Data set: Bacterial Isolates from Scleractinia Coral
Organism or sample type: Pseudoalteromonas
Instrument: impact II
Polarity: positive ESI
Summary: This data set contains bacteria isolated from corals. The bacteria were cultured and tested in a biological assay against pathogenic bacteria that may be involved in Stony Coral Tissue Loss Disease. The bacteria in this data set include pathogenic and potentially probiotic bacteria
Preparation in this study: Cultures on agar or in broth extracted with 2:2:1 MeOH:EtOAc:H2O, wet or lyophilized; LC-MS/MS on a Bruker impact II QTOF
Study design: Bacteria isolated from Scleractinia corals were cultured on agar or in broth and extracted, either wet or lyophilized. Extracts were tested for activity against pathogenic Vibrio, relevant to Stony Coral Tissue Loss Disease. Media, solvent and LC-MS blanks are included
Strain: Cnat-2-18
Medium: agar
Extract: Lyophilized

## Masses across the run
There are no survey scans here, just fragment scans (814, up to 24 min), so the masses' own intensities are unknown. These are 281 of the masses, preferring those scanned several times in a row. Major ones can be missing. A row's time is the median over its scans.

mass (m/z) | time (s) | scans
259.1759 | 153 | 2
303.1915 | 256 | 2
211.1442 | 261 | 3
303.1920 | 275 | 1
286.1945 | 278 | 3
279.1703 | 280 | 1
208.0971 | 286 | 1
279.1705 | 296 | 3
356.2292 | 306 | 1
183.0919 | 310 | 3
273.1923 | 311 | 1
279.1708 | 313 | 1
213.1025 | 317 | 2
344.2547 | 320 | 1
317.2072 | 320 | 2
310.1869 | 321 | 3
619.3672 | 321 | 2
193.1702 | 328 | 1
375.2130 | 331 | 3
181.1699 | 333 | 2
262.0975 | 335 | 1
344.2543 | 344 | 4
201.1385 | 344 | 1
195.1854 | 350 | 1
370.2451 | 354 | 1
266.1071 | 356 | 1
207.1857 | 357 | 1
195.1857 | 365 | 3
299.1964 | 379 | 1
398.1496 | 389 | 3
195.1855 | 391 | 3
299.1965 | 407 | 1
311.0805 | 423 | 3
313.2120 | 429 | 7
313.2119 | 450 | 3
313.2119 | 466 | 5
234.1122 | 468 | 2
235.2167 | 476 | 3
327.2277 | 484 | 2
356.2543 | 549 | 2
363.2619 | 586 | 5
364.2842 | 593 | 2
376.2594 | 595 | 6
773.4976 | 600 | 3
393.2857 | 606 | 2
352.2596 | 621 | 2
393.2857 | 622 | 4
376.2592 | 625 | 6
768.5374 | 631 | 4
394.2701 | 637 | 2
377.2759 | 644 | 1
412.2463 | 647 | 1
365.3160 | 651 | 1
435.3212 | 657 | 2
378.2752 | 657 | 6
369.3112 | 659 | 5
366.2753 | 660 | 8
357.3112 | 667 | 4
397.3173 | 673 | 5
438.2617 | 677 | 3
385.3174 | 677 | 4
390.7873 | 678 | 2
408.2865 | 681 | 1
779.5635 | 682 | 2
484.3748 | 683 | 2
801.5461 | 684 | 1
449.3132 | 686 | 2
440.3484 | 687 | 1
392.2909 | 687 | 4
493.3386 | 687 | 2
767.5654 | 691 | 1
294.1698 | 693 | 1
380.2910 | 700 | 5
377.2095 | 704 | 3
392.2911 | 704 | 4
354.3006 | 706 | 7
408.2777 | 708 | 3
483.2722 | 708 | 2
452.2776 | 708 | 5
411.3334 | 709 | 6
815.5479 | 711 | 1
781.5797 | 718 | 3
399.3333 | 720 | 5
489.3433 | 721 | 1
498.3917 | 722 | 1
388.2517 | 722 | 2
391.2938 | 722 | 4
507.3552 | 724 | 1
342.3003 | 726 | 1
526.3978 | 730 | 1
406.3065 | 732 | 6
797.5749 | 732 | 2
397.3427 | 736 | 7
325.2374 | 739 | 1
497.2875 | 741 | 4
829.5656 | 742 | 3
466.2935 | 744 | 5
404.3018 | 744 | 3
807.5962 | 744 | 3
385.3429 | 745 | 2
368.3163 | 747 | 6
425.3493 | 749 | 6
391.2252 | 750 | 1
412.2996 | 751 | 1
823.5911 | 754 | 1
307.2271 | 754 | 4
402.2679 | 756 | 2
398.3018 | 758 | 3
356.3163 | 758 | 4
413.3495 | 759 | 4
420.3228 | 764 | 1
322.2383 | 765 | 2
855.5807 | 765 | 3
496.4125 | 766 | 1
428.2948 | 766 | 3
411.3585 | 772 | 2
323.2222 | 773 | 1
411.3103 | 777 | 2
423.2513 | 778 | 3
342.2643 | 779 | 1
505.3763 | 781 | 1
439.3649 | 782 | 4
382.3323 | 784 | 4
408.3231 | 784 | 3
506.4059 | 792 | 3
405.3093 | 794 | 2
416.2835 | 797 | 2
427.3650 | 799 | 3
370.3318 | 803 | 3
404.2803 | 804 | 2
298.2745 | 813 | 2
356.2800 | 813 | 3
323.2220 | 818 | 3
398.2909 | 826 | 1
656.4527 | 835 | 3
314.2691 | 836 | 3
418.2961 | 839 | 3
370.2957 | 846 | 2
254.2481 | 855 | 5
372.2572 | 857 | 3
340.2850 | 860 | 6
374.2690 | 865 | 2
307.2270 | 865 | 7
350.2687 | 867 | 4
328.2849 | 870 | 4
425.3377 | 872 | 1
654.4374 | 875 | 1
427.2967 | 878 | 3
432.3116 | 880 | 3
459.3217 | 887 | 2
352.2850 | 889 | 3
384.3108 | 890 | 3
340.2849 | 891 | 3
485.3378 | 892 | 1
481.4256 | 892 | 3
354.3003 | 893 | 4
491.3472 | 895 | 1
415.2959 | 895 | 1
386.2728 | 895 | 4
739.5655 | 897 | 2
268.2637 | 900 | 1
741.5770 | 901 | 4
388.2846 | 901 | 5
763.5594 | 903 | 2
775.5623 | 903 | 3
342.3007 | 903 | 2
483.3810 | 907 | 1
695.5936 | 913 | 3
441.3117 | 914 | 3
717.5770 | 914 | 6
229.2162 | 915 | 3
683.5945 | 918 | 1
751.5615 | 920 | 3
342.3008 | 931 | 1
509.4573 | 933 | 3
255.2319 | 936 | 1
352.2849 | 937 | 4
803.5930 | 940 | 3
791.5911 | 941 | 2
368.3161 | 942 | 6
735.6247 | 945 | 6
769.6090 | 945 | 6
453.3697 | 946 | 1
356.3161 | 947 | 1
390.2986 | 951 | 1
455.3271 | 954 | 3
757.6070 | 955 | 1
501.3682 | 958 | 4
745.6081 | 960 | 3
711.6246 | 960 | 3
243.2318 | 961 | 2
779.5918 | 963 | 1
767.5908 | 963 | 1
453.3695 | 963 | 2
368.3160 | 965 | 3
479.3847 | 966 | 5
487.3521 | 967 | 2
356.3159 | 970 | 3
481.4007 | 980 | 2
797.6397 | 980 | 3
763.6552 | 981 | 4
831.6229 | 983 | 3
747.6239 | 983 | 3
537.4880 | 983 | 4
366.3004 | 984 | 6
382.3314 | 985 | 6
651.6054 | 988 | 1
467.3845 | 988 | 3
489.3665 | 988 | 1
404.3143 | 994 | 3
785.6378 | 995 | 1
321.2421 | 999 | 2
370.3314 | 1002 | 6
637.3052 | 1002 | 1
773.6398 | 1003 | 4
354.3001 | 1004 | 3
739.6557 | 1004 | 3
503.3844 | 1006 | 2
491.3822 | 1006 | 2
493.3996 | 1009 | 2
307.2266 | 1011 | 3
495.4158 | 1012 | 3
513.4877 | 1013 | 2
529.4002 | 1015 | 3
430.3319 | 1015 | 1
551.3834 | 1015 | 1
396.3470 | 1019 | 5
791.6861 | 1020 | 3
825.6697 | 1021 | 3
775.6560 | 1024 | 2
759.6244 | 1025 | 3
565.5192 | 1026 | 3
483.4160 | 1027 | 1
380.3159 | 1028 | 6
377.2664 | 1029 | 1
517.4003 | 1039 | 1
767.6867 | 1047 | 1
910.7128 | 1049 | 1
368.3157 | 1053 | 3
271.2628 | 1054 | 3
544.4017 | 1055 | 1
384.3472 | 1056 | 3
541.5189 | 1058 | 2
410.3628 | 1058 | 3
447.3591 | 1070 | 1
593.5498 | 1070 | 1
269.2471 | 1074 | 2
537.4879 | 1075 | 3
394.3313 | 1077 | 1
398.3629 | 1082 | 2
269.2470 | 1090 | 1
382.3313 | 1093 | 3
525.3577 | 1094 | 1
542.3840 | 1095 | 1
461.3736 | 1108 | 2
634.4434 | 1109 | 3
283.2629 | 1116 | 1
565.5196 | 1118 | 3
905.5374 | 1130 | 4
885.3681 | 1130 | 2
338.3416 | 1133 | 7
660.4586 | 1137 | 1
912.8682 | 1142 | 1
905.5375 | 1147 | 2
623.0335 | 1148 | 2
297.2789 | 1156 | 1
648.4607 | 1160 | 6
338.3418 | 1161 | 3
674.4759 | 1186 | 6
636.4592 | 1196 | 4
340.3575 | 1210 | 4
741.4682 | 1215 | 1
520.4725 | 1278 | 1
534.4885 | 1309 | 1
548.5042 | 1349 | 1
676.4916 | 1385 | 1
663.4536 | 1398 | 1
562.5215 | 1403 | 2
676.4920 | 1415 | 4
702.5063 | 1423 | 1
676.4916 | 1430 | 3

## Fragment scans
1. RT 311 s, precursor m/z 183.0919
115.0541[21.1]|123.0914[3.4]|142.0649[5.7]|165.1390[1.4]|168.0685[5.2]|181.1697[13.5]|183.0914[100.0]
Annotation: Harman, Cc1nccc2c1[nH]c1ccccc12; C12H10N2, [M+H]+. No standard was run. Likely class: Harmala alkaloids.
Fragment ions:
  m/z 115.0541 C9H7+ (loss of C3H4N2)
  m/z 142.0649 C10H8N+ (loss of C2H3N)
  m/z 168.0685 C11H8N2+•
  m/z 183.0914 C12H11N2+ precursor
Possible structures for C12H10N2 [M+H]+ (probability):
  Harman, Cc1nccc2c1[nH]c1ccccc12: 0.91
  not listed: 0.09

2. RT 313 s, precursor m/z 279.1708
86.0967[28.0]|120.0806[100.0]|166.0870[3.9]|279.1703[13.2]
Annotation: [M+H]+ of C15H22N2O3; a weak lead is H-Phe-Leu-OH, CC(C)CC(NC(=O)C(N)Cc1ccccc1)C(=O)O or something close to it. Likely class: Carboxylic acids and derivatives.
Fragment ions:
  m/z 86.0967 C5H12N+
  m/z 120.0806 C8H10N+
  m/z 279.1703 C15H23N2O3+ precursor

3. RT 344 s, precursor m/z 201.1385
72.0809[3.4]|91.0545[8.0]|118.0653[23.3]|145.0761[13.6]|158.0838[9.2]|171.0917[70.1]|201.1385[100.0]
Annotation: [M+H]+ of C13H16N2; best candidate, uncertain: 2-butan-2-yl-5-phenyl-1H-imidazole, CCC(C)c1ncc(-c2ccccc2)[nH]1. Likely class: Azoles.
Fragment ions:
  m/z 72.0809 C4H10N+
  m/z 91.0545 C7H7+
  m/z 118.0653 C8H8N+ (loss of C5H9N)
  m/z 145.0761 C9H9N2+ (loss of C4H8)
  m/z 158.0838 C10H10N2+•
  m/z 171.0917 C11H11N2+ (loss of C2H6)
  m/z 201.1385 C13H17N2+ precursor
Possible structures for C13H16N2 [M+H]+ (probability):
  2-butan-2-yl-5-phenyl-1H-imidazole, CCC(C)c1ncc(-c2ccccc2)[nH]1: 0.66
  2-(2-methylpropyl)-5-phenyl-1H-imidazole, CC(C)Cc1ncc(-c2ccccc2)[nH]1: 0.04
  not listed: 0.30

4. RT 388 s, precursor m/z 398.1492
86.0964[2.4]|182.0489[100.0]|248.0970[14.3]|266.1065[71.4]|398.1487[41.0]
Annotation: Likely 2-Methylthioribosyl-trans-zeatin, CSc1nc(NCC=C(C)CO)c2ncn(C3OC(CO)C(O)C3O)c2n1 (C16H23N5O5S, [M+H]+).
Fragment ions:
  m/z 248.0970 C11H14N5S+
  m/z 266.1065 C11H16N5OS+ (*n1cnc2c(NCC=C(C)CO)nc(SC)nc21)
  m/z 398.1487 C16H24N5O5S+ precursor
Possible structures for C16H23N5O5S [M+H]+ (probability):
  2-Methylthioribosyl-trans-zeatin, CSc1nc(NCC=C(C)CO)c2ncn(C3OC(CO)C(O)C3O)c2n1: 0.70
  not listed: 0.30

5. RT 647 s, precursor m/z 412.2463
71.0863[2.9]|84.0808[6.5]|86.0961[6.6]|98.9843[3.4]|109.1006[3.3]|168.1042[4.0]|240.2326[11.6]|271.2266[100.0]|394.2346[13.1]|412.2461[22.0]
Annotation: [M+H]+ of LPE 13:0, C18H38NO7P (rule-based lipid annotation).
Fragment ions:
  m/z 84.0808 C5H10N+
  m/z 240.2326 C15H30NO+
  m/z 271.2266 C16H31O3+
  m/z 394.2346 C18H37NO6P+ (loss of H2O)
  m/z 412.2461 C18H39NO7P+ precursor

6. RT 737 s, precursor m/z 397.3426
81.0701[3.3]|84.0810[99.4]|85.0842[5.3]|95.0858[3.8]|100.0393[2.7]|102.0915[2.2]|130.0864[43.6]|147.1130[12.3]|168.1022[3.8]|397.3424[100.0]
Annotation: Tentatively the lipid FA 17:1 amide of lysine (C23H44N2O3, [M+H]+).
Fragment ions:
  m/z 84.0810 C5H10N+
  m/z 130.0864 C6H12NO2+
  m/z 147.1130 C6H15N2O2+
  m/z 397.3424 C23H45N2O3+ precursor

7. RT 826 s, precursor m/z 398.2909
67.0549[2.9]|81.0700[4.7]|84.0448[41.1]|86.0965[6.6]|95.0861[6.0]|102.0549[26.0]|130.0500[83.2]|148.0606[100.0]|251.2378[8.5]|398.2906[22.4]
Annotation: Tentatively the lipid FA 17:1 amide of glutamic acid (C22H39NO5, [M+H]+).
Fragment ions:
  m/z 81.0700 C6H9+
  m/z 84.0448 C4H6NO+
  m/z 86.0965 C5H12N+
  m/z 95.0861 C7H11+
  m/z 102.0549 C4H8NO2+
  m/z 130.0500 C5H8NO3+
  m/z 148.0606 C5H10NO4+
  m/z 251.2378 C17H31O+
  m/z 398.2906 C22H40NO5+ precursor

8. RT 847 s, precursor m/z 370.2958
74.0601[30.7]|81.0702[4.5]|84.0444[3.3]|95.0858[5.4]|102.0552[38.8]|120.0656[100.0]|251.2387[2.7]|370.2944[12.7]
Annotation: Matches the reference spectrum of FA 17:1 amide of threonine: C21H39NO4, ion [M+H]+. Compound class: N-acyl amide.
Fragment ions:
  m/z 74.0601 C3H8NO+
  m/z 81.0702 C6H9+
  m/z 84.0444 C4H6NO+
  m/z 95.0858 C7H11+
  m/z 102.0552 C4H8NO2+
  m/z 120.0656 C4H10NO3+
  m/z 370.2944 C21H40NO4+ precursor

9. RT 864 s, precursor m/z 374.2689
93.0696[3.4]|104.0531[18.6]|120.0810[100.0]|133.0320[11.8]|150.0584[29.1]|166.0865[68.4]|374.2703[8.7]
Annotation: Probably FA 14:1 amide of phenylalanine, C23H35NO3, as [M+H]+.
Fragment ions:
  m/z 120.0810 C8H10N+
  m/z 166.0865 C9H12NO2+
  m/z 374.2703 C23H36NO3+ precursor

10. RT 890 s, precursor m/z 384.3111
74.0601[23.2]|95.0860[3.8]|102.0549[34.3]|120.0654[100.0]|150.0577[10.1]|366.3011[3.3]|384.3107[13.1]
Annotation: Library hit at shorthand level: FA 18:1 amide of threonine | C22H41NO4 | [M+H]+. Ambiguous: FA 18:1 amide of homoserine fits too. (N-acyl amide).
Fragment ions:
  m/z 74.0601 C3H8NO+
  m/z 95.0860 C7H11+
  m/z 102.0549 C4H8NO2+
  m/z 120.0654 C4H10NO3+
  m/z 366.3011 C22H40NO3+ (loss of H2O)
  m/z 384.3107 C22H42NO4+ precursor

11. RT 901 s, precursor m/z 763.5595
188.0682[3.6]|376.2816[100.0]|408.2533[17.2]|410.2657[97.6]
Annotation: Tentatively the lipid PS O-34:2 (C40H76NO9P, [M+NH4]+).
Fragment ions:
  m/z 410.2657 C19H41NO6P+

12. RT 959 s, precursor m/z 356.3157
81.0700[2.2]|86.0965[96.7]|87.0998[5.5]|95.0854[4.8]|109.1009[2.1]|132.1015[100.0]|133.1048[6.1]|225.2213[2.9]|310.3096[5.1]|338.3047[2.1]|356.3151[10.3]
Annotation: Level 2: C21H41NO3 | [M+H]+ | CCCCCCCCCCCCCCC(=O)NC(CC(C)C)C(=O)O Branching and double-bond position are not determined by this spectrum.
Fragment ions:
  m/z 81.0700 C6H9+
  m/z 86.0965 C5H12N+
  m/z 95.0854 C7H11+
  m/z 109.1009 C8H13+
  m/z 132.1015 C6H14NO2+
  m/z 225.2213 C15H29O+
  m/z 356.3151 C21H42NO3+ precursor

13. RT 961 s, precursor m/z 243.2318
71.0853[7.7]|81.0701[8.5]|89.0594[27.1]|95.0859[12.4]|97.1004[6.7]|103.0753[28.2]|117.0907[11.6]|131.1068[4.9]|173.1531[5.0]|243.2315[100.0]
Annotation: [M+H]+ of C15H30O2; probably Pentadecanoic acid, CCCCCCCCCCCCCCC(=O)O or a near isomer. Likely class: Fatty Acyls.
Fragment ions:
  m/z 71.0853 C5H11+
  m/z 81.0701 C6H9+
  m/z 95.0859 C7H11+
  m/z 97.1004 C7H13+
  m/z 103.0753 C5H11O2+
  m/z 117.0907 C6H13O2+
  m/z 131.1068 C7H15O2+
  m/z 173.1531 C10H21O2+ (loss of C5H10)
  m/z 243.2315 C15H31O2+ precursor
Possible structures for C15H30O2 [M+H]+ (probability):
  Pentadecanoic acid, CCCCCCCCCCCCCCC(=O)O: 0.39
  Methyl tetradecanoate, CCCCCCCCCCCCCC(=O)OC: 0.07
  not listed: 0.54

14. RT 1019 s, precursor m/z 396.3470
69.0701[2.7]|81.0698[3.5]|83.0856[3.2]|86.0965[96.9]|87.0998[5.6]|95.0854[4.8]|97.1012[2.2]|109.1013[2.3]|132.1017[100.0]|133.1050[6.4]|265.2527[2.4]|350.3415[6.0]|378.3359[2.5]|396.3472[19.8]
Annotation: Lipid FA 18:1 amide of leucine (C24H45NO3, [M+H]+), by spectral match. Belongs to N-acyl amide.
Fragment ions:
  m/z 81.0698 C6H9+
  m/z 83.0856 C6H11+
  m/z 86.0965 C5H12N+
  m/z 95.0854 C7H11+
  m/z 97.1012 C7H13+
  m/z 109.1013 C8H13+
  m/z 132.1017 C6H14NO2+
  m/z 265.2527 C18H33O+
  m/z 350.3415 C23H44NO+ (loss of CH2O2)
  m/z 396.3472 C24H46NO3+ precursor

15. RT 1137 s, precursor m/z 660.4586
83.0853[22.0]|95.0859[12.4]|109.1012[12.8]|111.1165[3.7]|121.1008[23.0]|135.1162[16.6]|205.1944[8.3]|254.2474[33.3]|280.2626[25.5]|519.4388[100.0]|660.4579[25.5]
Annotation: [M+H]+ of PE 30:2, C35H66NO8P (rule-based lipid annotation). Sum composition; the individual chains are not resolved.
Fragment ions:
  m/z 83.0853 C6H11+
  m/z 95.0859 C7H11+
  m/z 109.1012 C8H13+
  m/z 121.1008 C9H13+
  m/z 135.1162 C10H15+
  m/z 205.1944 C15H25+
  m/z 254.2474 C16H32NO+
  m/z 280.2626 C18H34NO+
  m/z 519.4388 C33H59O4+
  m/z 660.4579 C35H67NO8P+ precursor

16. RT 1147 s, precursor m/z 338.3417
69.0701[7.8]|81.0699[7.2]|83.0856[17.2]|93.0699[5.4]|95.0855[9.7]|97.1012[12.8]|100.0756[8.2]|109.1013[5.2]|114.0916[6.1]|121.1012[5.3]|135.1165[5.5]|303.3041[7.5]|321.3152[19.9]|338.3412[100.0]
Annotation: C22H43NO, [M+H]+: FA 22:1 amide or an isomer (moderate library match). Belongs to fatty acid amide.
Fragment ions:
  m/z 69.0701 C5H9+
  m/z 81.0699 C6H9+
  m/z 83.0856 C6H11+
  m/z 93.0699 C7H9+
  m/z 95.0855 C7H11+
  m/z 97.1012 C7H13+
  m/z 100.0756 C5H10NO+
  m/z 109.1013 C8H13+
  m/z 114.0916 C6H12NO+
  m/z 121.1012 C9H13+
  m/z 135.1165 C10H15+
  m/z 303.3041 C22H39+ (loss of H2O + NH3)
  m/z 321.3152 C22H41O+ (loss of NH3)
  m/z 338.3412 C22H44NO+ precursor

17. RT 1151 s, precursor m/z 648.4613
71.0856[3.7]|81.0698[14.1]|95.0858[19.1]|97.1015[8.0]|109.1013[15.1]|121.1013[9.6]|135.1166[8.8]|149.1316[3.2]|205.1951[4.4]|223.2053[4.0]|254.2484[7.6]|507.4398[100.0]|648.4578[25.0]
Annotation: Lipid: PE 29:1 (C34H66NO8P, [M+H]+).
Fragment ions:
  m/z 81.0698 C6H9+
  m/z 95.0858 C7H11+
  m/z 97.1015 C7H13+
  m/z 109.1013 C8H13+
  m/z 121.1013 C9H13+
  m/z 135.1166 C10H15+
  m/z 205.1951 C15H25+
  m/z 223.2053 C15H27O+
  m/z 254.2484 C16H32NO+
  m/z 507.4398 C32H59O4+
  m/z 648.4578 C34H67NO8P+ precursor

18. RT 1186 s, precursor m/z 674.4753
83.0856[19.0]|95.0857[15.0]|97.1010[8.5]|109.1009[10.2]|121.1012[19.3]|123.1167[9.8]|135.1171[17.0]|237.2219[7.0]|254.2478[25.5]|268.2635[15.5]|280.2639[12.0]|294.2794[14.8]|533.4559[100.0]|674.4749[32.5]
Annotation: Lipid: PE 31:2 (C36H68NO8P, [M+H]+).
Fragment ions:
  m/z 83.0856 C6H11+
  m/z 95.0857 C7H11+
  m/z 97.1010 C7H13+
  m/z 109.1009 C8H13+
  m/z 121.1012 C9H13+
  m/z 123.1167 C9H15+
  m/z 135.1171 C10H15+
  m/z 237.2219 C16H29O+
  m/z 254.2478 C16H32NO+
  m/z 268.2635 C17H34NO+
  m/z 280.2639 C18H34NO+
  m/z 294.2794 C19H36NO+
  m/z 533.4559 C34H61O4+
  m/z 674.4749 C36H69NO8P+ precursor

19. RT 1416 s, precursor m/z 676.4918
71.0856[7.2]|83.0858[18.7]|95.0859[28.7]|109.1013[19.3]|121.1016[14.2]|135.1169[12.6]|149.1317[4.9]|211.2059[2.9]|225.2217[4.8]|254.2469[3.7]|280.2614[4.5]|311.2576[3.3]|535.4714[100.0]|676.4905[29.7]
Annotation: Level 3: PE 31:1 | C36H70NO8P | [M+H]+. Only the total of carbons and double bonds is known.
Fragment ions:
  m/z 71.0856 C5H11+
  m/z 83.0858 C6H11+
  m/z 95.0859 C7H11+
  m/z 109.1013 C8H13+
  m/z 121.1016 C9H13+
  m/z 135.1169 C10H15+
  m/z 149.1317 C11H17+
  m/z 225.2217 C15H29O+
  m/z 535.4714 C34H63O4+
  m/z 676.4905 C36H71NO8P+ precursor

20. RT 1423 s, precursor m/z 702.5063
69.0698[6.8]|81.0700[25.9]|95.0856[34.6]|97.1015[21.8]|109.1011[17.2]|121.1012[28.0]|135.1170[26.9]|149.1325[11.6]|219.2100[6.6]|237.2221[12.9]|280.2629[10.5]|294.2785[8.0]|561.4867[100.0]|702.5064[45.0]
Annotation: PE 33:2, C38H72NO8P, [M+H]+; phosphatidylethanolamine by its class-specific fragments. Only the total of carbons and double bonds is known.
Fragment ions:
  m/z 69.0698 C5H9+
  m/z 81.0700 C6H9+
  m/z 95.0856 C7H11+
  m/z 97.1015 C7H13+
  m/z 109.1011 C8H13+
  m/z 121.1012 C9H13+
  m/z 135.1170 C10H15+
  m/z 149.1325 C11H17+
  m/z 219.2100 C16H27+
  m/z 237.2221 C16H29O+
  m/z 280.2629 C18H34NO+
  m/z 294.2785 C19H36NO+
  m/z 561.4867 C36H65O4+
  m/z 702.5064 C38H73NO8P+ precursor

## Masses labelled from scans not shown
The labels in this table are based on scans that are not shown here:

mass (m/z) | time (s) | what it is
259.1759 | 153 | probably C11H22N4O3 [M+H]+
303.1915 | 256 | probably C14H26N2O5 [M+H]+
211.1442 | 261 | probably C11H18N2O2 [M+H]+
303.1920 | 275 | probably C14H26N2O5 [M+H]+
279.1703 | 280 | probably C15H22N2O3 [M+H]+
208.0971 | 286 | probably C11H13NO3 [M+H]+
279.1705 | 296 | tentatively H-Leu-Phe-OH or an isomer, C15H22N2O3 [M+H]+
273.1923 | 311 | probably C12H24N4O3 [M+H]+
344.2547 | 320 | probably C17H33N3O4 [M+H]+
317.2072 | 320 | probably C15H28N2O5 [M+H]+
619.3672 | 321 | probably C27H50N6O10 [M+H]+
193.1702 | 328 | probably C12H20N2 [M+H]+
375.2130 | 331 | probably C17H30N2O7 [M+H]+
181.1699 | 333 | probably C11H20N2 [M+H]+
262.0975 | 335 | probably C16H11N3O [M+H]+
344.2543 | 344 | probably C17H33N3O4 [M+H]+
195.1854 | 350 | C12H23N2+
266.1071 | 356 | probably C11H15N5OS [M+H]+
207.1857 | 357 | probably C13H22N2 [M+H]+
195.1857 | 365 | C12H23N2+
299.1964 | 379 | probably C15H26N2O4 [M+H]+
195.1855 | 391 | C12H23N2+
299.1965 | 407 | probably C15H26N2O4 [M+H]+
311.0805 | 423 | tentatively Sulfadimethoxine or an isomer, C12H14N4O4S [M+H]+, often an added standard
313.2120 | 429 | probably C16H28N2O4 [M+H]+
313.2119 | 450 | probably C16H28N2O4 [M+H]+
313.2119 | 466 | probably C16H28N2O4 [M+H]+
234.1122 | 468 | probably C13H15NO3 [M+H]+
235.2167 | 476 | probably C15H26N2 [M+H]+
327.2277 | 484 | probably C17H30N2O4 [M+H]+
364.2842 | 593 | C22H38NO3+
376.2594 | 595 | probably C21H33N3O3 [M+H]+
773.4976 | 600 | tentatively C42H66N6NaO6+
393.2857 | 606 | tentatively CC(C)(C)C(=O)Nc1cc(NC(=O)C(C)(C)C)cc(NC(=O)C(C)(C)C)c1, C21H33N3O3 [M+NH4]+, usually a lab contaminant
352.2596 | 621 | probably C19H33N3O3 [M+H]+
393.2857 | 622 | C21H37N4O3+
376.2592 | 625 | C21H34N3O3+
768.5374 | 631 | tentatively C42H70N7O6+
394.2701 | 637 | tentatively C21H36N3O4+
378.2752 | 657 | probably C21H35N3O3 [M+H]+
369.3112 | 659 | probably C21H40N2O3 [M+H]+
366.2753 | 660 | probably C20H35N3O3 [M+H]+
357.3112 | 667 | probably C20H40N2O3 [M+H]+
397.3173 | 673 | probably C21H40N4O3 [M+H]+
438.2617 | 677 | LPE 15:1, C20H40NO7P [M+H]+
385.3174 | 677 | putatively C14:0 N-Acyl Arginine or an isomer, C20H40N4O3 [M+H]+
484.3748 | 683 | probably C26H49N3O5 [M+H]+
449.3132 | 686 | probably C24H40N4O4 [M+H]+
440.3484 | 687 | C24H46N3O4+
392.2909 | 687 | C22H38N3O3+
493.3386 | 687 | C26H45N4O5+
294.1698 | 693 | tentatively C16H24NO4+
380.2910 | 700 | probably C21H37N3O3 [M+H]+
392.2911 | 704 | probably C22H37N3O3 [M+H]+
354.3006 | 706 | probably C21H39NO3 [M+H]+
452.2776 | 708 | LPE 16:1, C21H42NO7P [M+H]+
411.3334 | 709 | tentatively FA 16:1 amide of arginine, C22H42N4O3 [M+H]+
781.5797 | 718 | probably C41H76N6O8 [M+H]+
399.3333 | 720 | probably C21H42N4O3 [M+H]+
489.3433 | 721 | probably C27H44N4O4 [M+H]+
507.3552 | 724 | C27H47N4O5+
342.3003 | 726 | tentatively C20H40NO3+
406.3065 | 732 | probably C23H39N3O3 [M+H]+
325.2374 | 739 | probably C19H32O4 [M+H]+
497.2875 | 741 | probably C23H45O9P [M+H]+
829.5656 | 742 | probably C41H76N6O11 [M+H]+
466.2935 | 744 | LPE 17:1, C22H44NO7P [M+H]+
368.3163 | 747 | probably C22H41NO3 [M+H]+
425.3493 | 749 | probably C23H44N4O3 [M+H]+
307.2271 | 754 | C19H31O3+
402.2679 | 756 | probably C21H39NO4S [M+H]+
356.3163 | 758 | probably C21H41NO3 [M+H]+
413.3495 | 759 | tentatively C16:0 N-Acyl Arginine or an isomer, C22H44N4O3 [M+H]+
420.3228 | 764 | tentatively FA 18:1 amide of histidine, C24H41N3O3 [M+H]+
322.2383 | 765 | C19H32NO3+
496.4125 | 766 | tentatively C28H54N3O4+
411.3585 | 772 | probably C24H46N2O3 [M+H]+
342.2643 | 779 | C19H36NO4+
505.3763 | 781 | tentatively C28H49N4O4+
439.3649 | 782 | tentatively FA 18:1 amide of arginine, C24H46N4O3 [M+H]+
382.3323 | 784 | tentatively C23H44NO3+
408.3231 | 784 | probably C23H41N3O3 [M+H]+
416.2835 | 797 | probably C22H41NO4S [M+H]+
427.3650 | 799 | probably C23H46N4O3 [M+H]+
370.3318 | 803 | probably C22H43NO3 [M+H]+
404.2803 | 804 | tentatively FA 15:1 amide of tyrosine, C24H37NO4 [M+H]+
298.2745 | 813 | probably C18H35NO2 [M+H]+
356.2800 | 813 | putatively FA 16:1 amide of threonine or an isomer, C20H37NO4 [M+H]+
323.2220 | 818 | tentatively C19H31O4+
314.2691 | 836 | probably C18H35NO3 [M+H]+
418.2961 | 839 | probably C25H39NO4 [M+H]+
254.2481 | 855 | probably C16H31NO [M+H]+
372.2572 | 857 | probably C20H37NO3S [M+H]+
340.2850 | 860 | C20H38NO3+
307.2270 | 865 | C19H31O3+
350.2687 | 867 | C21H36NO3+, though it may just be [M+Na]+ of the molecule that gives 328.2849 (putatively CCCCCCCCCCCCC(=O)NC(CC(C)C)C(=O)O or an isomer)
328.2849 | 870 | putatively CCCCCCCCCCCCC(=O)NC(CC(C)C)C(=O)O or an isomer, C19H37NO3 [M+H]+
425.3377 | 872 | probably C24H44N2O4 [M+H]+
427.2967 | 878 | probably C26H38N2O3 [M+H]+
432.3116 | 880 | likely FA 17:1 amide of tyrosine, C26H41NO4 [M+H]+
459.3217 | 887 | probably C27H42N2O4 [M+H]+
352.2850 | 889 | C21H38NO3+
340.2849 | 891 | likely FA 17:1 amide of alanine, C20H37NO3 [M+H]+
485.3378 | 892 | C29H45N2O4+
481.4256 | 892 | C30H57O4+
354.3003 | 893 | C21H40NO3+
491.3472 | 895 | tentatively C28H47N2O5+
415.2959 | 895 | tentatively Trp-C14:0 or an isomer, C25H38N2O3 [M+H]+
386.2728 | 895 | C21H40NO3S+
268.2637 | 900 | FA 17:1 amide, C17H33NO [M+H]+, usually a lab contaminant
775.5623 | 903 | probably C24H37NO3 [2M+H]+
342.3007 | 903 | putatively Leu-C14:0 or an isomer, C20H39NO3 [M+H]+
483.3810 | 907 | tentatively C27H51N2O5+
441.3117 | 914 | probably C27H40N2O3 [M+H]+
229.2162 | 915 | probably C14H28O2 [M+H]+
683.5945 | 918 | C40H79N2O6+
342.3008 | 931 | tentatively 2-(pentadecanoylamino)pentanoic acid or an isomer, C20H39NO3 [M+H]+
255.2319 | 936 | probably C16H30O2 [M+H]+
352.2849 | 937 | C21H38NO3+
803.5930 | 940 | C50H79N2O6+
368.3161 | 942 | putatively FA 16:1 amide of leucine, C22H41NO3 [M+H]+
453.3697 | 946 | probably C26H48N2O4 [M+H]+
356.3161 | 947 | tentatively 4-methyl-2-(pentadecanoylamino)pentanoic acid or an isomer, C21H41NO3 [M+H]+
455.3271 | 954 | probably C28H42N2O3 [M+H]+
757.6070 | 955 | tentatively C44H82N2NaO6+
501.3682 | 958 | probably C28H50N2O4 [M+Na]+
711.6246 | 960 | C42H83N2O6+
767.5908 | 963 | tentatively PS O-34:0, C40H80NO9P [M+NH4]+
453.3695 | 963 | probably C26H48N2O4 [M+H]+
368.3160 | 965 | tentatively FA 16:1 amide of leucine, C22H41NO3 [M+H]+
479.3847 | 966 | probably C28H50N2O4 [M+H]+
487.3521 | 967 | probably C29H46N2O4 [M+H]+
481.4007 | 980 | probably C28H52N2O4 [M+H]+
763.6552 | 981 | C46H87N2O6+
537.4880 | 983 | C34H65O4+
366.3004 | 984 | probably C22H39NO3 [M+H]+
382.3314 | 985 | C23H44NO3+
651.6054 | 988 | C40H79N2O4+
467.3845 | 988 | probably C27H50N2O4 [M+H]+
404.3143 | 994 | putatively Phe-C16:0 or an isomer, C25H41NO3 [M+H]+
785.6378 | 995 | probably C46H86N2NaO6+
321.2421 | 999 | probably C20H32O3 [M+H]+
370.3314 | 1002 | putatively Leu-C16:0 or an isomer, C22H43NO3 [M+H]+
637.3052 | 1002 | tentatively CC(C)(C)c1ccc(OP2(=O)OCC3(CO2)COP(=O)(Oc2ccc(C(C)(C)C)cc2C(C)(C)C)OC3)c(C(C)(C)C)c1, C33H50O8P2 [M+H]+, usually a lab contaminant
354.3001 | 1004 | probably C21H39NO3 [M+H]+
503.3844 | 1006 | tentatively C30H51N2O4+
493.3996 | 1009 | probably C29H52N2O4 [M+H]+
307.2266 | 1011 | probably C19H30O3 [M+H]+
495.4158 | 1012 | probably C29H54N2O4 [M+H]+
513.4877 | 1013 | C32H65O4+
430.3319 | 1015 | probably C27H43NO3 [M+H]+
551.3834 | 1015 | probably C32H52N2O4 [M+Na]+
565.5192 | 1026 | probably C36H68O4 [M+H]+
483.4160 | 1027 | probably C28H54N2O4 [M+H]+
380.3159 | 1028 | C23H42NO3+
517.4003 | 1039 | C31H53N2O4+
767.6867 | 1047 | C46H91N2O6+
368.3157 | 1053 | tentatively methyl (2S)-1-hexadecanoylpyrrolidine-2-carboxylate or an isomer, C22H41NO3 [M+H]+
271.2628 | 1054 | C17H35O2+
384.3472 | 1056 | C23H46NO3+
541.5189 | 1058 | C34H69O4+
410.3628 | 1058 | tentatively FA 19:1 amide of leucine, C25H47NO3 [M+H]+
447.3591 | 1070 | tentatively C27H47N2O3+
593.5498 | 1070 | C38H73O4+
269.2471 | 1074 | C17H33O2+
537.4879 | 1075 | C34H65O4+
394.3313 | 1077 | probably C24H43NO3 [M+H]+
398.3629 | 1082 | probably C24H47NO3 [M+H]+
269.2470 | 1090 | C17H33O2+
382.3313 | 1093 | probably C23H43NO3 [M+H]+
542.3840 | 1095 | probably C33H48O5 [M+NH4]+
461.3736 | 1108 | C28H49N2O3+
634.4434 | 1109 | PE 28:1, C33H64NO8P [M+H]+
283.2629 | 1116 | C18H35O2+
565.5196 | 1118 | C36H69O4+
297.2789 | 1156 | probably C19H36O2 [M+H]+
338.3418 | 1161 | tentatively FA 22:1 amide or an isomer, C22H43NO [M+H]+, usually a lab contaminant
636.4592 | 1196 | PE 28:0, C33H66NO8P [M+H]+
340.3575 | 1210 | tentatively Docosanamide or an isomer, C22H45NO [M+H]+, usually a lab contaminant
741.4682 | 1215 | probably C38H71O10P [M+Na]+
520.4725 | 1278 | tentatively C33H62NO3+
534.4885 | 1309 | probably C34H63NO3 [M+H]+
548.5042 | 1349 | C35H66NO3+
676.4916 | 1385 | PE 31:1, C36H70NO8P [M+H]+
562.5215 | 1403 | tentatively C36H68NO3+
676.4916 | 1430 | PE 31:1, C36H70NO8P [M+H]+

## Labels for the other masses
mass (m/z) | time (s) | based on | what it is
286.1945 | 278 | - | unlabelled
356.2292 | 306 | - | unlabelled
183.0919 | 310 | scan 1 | Harman, C12H10N2 [M+H]+
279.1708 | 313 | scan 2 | tentatively H-Phe-Leu-OH or an isomer, C15H22N2O3 [M+H]+
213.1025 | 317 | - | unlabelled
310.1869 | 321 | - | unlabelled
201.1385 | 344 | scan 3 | tentatively 2-butan-2-yl-5-phenyl-1H-imidazole, C13H16N2 [M+H]+
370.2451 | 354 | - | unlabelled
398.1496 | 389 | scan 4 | likely 2-Methylthioribosyl-trans-zeatin, C16H23N5O5S [M+H]+
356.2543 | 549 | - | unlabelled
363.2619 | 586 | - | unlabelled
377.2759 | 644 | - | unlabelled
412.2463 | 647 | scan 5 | LPE 13:0, C18H38NO7P [M+H]+
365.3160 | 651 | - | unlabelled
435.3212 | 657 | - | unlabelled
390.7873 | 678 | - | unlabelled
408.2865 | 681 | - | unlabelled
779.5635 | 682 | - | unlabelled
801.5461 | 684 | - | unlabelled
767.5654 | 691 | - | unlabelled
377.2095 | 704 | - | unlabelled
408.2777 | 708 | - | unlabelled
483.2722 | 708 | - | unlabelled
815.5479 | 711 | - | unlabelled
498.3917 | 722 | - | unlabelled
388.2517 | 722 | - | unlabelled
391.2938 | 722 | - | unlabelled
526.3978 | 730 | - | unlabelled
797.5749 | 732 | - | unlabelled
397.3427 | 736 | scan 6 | tentatively FA 17:1 amide of lysine, C23H44N2O3 [M+H]+
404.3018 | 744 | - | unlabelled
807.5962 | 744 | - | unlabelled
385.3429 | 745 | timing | probably [M+NH4]+ of the molecule that gives 368.3163 (C22H41NO3)
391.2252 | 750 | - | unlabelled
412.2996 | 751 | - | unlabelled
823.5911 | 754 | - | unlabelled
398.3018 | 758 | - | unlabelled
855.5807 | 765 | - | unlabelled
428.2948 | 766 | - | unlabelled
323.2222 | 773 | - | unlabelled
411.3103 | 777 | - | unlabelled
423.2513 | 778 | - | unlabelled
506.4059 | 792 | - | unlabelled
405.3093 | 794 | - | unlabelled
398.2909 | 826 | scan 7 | tentatively FA 17:1 amide of glutamic acid, C22H39NO5 [M+H]+
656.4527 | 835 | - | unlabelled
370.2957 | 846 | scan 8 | putatively FA 17:1 amide of threonine, C21H39NO4 [M+H]+
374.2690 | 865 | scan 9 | likely FA 14:1 amide of phenylalanine, C23H35NO3 [M+H]+
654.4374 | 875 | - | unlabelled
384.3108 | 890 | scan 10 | putatively FA 18:1 amide of threonine or an isomer, C22H41NO4 [M+H]+
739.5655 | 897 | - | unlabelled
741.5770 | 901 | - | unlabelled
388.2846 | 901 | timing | probably [M+H]+ of the molecule that gives 775.5623 (C24H37NO3)
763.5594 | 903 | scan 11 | tentatively PS O-34:2, C40H76NO9P [M+NH4]+
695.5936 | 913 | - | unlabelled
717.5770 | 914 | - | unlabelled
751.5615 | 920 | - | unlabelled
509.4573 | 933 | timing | probably [2M+H]+ of the molecule that gives 255.2319 (C16H30O2)
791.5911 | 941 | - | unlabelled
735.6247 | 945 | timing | probably [2M+H]+ of the molecule that gives 368.3161 (putatively FA 16:1 amide of leucine)
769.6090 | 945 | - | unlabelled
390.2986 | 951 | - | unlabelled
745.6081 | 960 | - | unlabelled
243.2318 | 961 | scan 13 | likely Pentadecanoic acid or an isomer, C15H30O2 [M+H]+
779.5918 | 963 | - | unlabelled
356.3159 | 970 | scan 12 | putatively CCCCCCCCCCCCCCC(=O)NC(CC(C)C)C(=O)O or an isomer, C21H41NO3 [M+H]+
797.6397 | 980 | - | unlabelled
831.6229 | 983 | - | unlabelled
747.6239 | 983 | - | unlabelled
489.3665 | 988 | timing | probably [M+Na]+ of the molecule that gives 467.3845 (C27H50N2O4)
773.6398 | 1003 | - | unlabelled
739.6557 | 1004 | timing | probably [2M+H]+ of the molecule that gives 370.3314 (putatively Leu-C16:0 or an isomer)
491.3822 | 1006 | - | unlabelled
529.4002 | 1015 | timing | probably [M+H]+ of the molecule that gives 551.3834 (C32H52N2O4)
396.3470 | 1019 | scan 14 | putatively FA 18:1 amide of leucine, C24H45NO3 [M+H]+
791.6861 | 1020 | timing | probably [2M+H]+ of the molecule that gives 396.3470 (putatively FA 18:1 amide of leucine)
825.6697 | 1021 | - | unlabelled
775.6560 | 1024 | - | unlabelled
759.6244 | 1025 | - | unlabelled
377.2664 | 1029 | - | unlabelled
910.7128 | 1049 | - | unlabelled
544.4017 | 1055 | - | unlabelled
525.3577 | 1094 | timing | probably [M+H]+ of the molecule that gives 542.3840 (C33H48O5)
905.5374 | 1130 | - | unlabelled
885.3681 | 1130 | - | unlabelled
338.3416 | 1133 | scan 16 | tentatively FA 22:1 amide or an isomer, C22H43NO [M+H]+, usually a lab contaminant
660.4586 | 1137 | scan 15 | PE 30:2, C35H66NO8P [M+H]+
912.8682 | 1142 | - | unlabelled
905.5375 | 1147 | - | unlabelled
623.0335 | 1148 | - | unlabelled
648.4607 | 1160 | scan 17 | PE 29:1, C34H66NO8P [M+H]+
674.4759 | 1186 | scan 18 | PE 31:2, C36H68NO8P [M+H]+
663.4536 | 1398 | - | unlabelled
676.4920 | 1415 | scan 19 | PE 31:1, C36H70NO8P [M+H]+
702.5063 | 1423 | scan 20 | PE 33:2, C38H72NO8P [M+H]+

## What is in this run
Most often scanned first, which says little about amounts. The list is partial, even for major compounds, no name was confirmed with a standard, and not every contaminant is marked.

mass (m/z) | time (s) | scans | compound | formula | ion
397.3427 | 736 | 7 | tentatively FA 17:1 amide of lysine | C23H44N2O3 | [M+H]+
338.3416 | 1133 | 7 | tentatively FA 22:1 amide or an isomer, usually a lab contaminant | C22H43NO | [M+H]+
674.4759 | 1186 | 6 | PE 31:2 | C36H68NO8P | [M+H]+
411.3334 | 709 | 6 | tentatively FA 16:1 amide of arginine | C22H42N4O3 | [M+H]+
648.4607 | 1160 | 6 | PE 29:1 | C34H66NO8P | [M+H]+
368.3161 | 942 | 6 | putatively FA 16:1 amide of leucine | C22H41NO3 | [M+H]+
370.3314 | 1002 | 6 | putatively Leu-C16:0 or an isomer | C22H43NO3 | [M+H]+
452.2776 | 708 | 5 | LPE 16:1 | C21H42NO7P | [M+H]+
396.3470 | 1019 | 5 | putatively FA 18:1 amide of leucine | C24H45NO3 | [M+H]+
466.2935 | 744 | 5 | LPE 17:1 | C22H44NO7P | [M+H]+
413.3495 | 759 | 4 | tentatively C16:0 N-Acyl Arginine or an isomer | C22H44N4O3 | [M+H]+
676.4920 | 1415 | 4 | PE 31:1 | C36H70NO8P | [M+H]+
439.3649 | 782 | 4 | tentatively FA 18:1 amide of arginine | C24H46N4O3 | [M+H]+
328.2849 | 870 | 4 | putatively CCCCCCCCCCCCC(=O)NC(CC(C)C)C(=O)O or an isomer | C19H37NO3 | [M+H]+
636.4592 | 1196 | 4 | PE 28:0 | C33H66NO8P | [M+H]+
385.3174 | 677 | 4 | putatively C14:0 N-Acyl Arginine or an isomer | C20H40N4O3 | [M+H]+
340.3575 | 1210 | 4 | tentatively Docosanamide or an isomer, usually a lab contaminant | C22H45NO | [M+H]+
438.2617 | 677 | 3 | LPE 15:1 | C20H40NO7P | [M+H]+
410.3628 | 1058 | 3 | tentatively FA 19:1 amide of leucine | C25H47NO3 | [M+H]+
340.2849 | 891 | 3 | likely FA 17:1 amide of alanine | C20H37NO3 | [M+H]+
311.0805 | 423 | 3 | tentatively Sulfadimethoxine or an isomer, often an added standard | C12H14N4O4S | [M+H]+
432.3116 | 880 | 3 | likely FA 17:1 amide of tyrosine | C26H41NO4 | [M+H]+
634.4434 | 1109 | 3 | PE 28:1 | C33H64NO8P | [M+H]+
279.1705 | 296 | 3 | tentatively H-Leu-Phe-OH or an isomer | C15H22N2O3 | [M+H]+
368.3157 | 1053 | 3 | tentatively methyl (2S)-1-hexadecanoylpyrrolidine-2-carboxylate or an isomer | C22H41NO3 | [M+H]+
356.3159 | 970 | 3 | putatively CCCCCCCCCCCCCCC(=O)NC(CC(C)C)C(=O)O or an isomer | C21H41NO3 | [M+H]+
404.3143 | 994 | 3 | putatively Phe-C16:0 or an isomer | C25H41NO3 | [M+H]+
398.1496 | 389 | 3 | likely 2-Methylthioribosyl-trans-zeatin | C16H23N5O5S | [M+H]+
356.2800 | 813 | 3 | putatively FA 16:1 amide of threonine or an isomer | C20H37NO4 | [M+H]+
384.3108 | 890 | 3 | putatively FA 18:1 amide of threonine or an isomer | C22H41NO4 | [M+H]+
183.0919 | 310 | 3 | Harman | C12H10N2 | [M+H]+
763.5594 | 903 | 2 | tentatively PS O-34:2 | C40H76NO9P | [M+NH4]+
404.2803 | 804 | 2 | tentatively FA 15:1 amide of tyrosine | C24H37NO4 | [M+H]+
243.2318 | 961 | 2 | likely Pentadecanoic acid or an isomer | C15H30O2 | [M+H]+
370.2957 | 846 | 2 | putatively FA 17:1 amide of threonine | C21H39NO4 | [M+H]+
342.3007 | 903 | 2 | putatively Leu-C14:0 or an isomer | C20H39NO3 | [M+H]+
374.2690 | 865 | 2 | likely FA 14:1 amide of phenylalanine | C23H35NO3 | [M+H]+
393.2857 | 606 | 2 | tentatively CC(C)(C)C(=O)Nc1cc(NC(=O)C(C)(C)C)cc(NC(=O)C(C)(C)C)c1, usually a lab contaminant | C21H33N3O3 | [M+NH4]+
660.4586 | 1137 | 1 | PE 30:2 | C35H66NO8P | [M+H]+
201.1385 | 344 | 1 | tentatively 2-butan-2-yl-5-phenyl-1H-imidazole | C13H16N2 | [M+H]+
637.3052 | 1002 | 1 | tentatively CC(C)(C)c1ccc(OP2(=O)OCC3(CO2)COP(=O)(Oc2ccc(C(C)(C)C)cc2C(C)(C)C)OC3)c(C(C)(C)C)c1, usually a lab contaminant | C33H50O8P2 | [M+H]+
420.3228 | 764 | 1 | tentatively FA 18:1 amide of histidine | C24H41N3O3 | [M+H]+
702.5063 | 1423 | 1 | PE 33:2 | C38H72NO8P | [M+H]+
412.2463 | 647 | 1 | LPE 13:0 | C18H38NO7P | [M+H]+
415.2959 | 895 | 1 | tentatively Trp-C14:0 or an isomer | C25H38N2O3 | [M+H]+
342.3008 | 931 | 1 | tentatively 2-(pentadecanoylamino)pentanoic acid or an isomer | C20H39NO3 | [M+H]+
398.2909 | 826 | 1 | tentatively FA 17:1 amide of glutamic acid | C22H39NO5 | [M+H]+
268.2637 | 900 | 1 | FA 17:1 amide, usually a lab contaminant | C17H33NO | [M+H]+
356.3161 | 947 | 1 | tentatively 4-methyl-2-(pentadecanoylamino)pentanoic acid or an isomer | C21H41NO3 | [M+H]+
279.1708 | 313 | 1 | tentatively H-Phe-Leu-OH or an isomer | C15H22N2O3 | [M+H]+
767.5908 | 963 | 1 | tentatively PS O-34:0 | C40H80NO9P | [M+NH4]+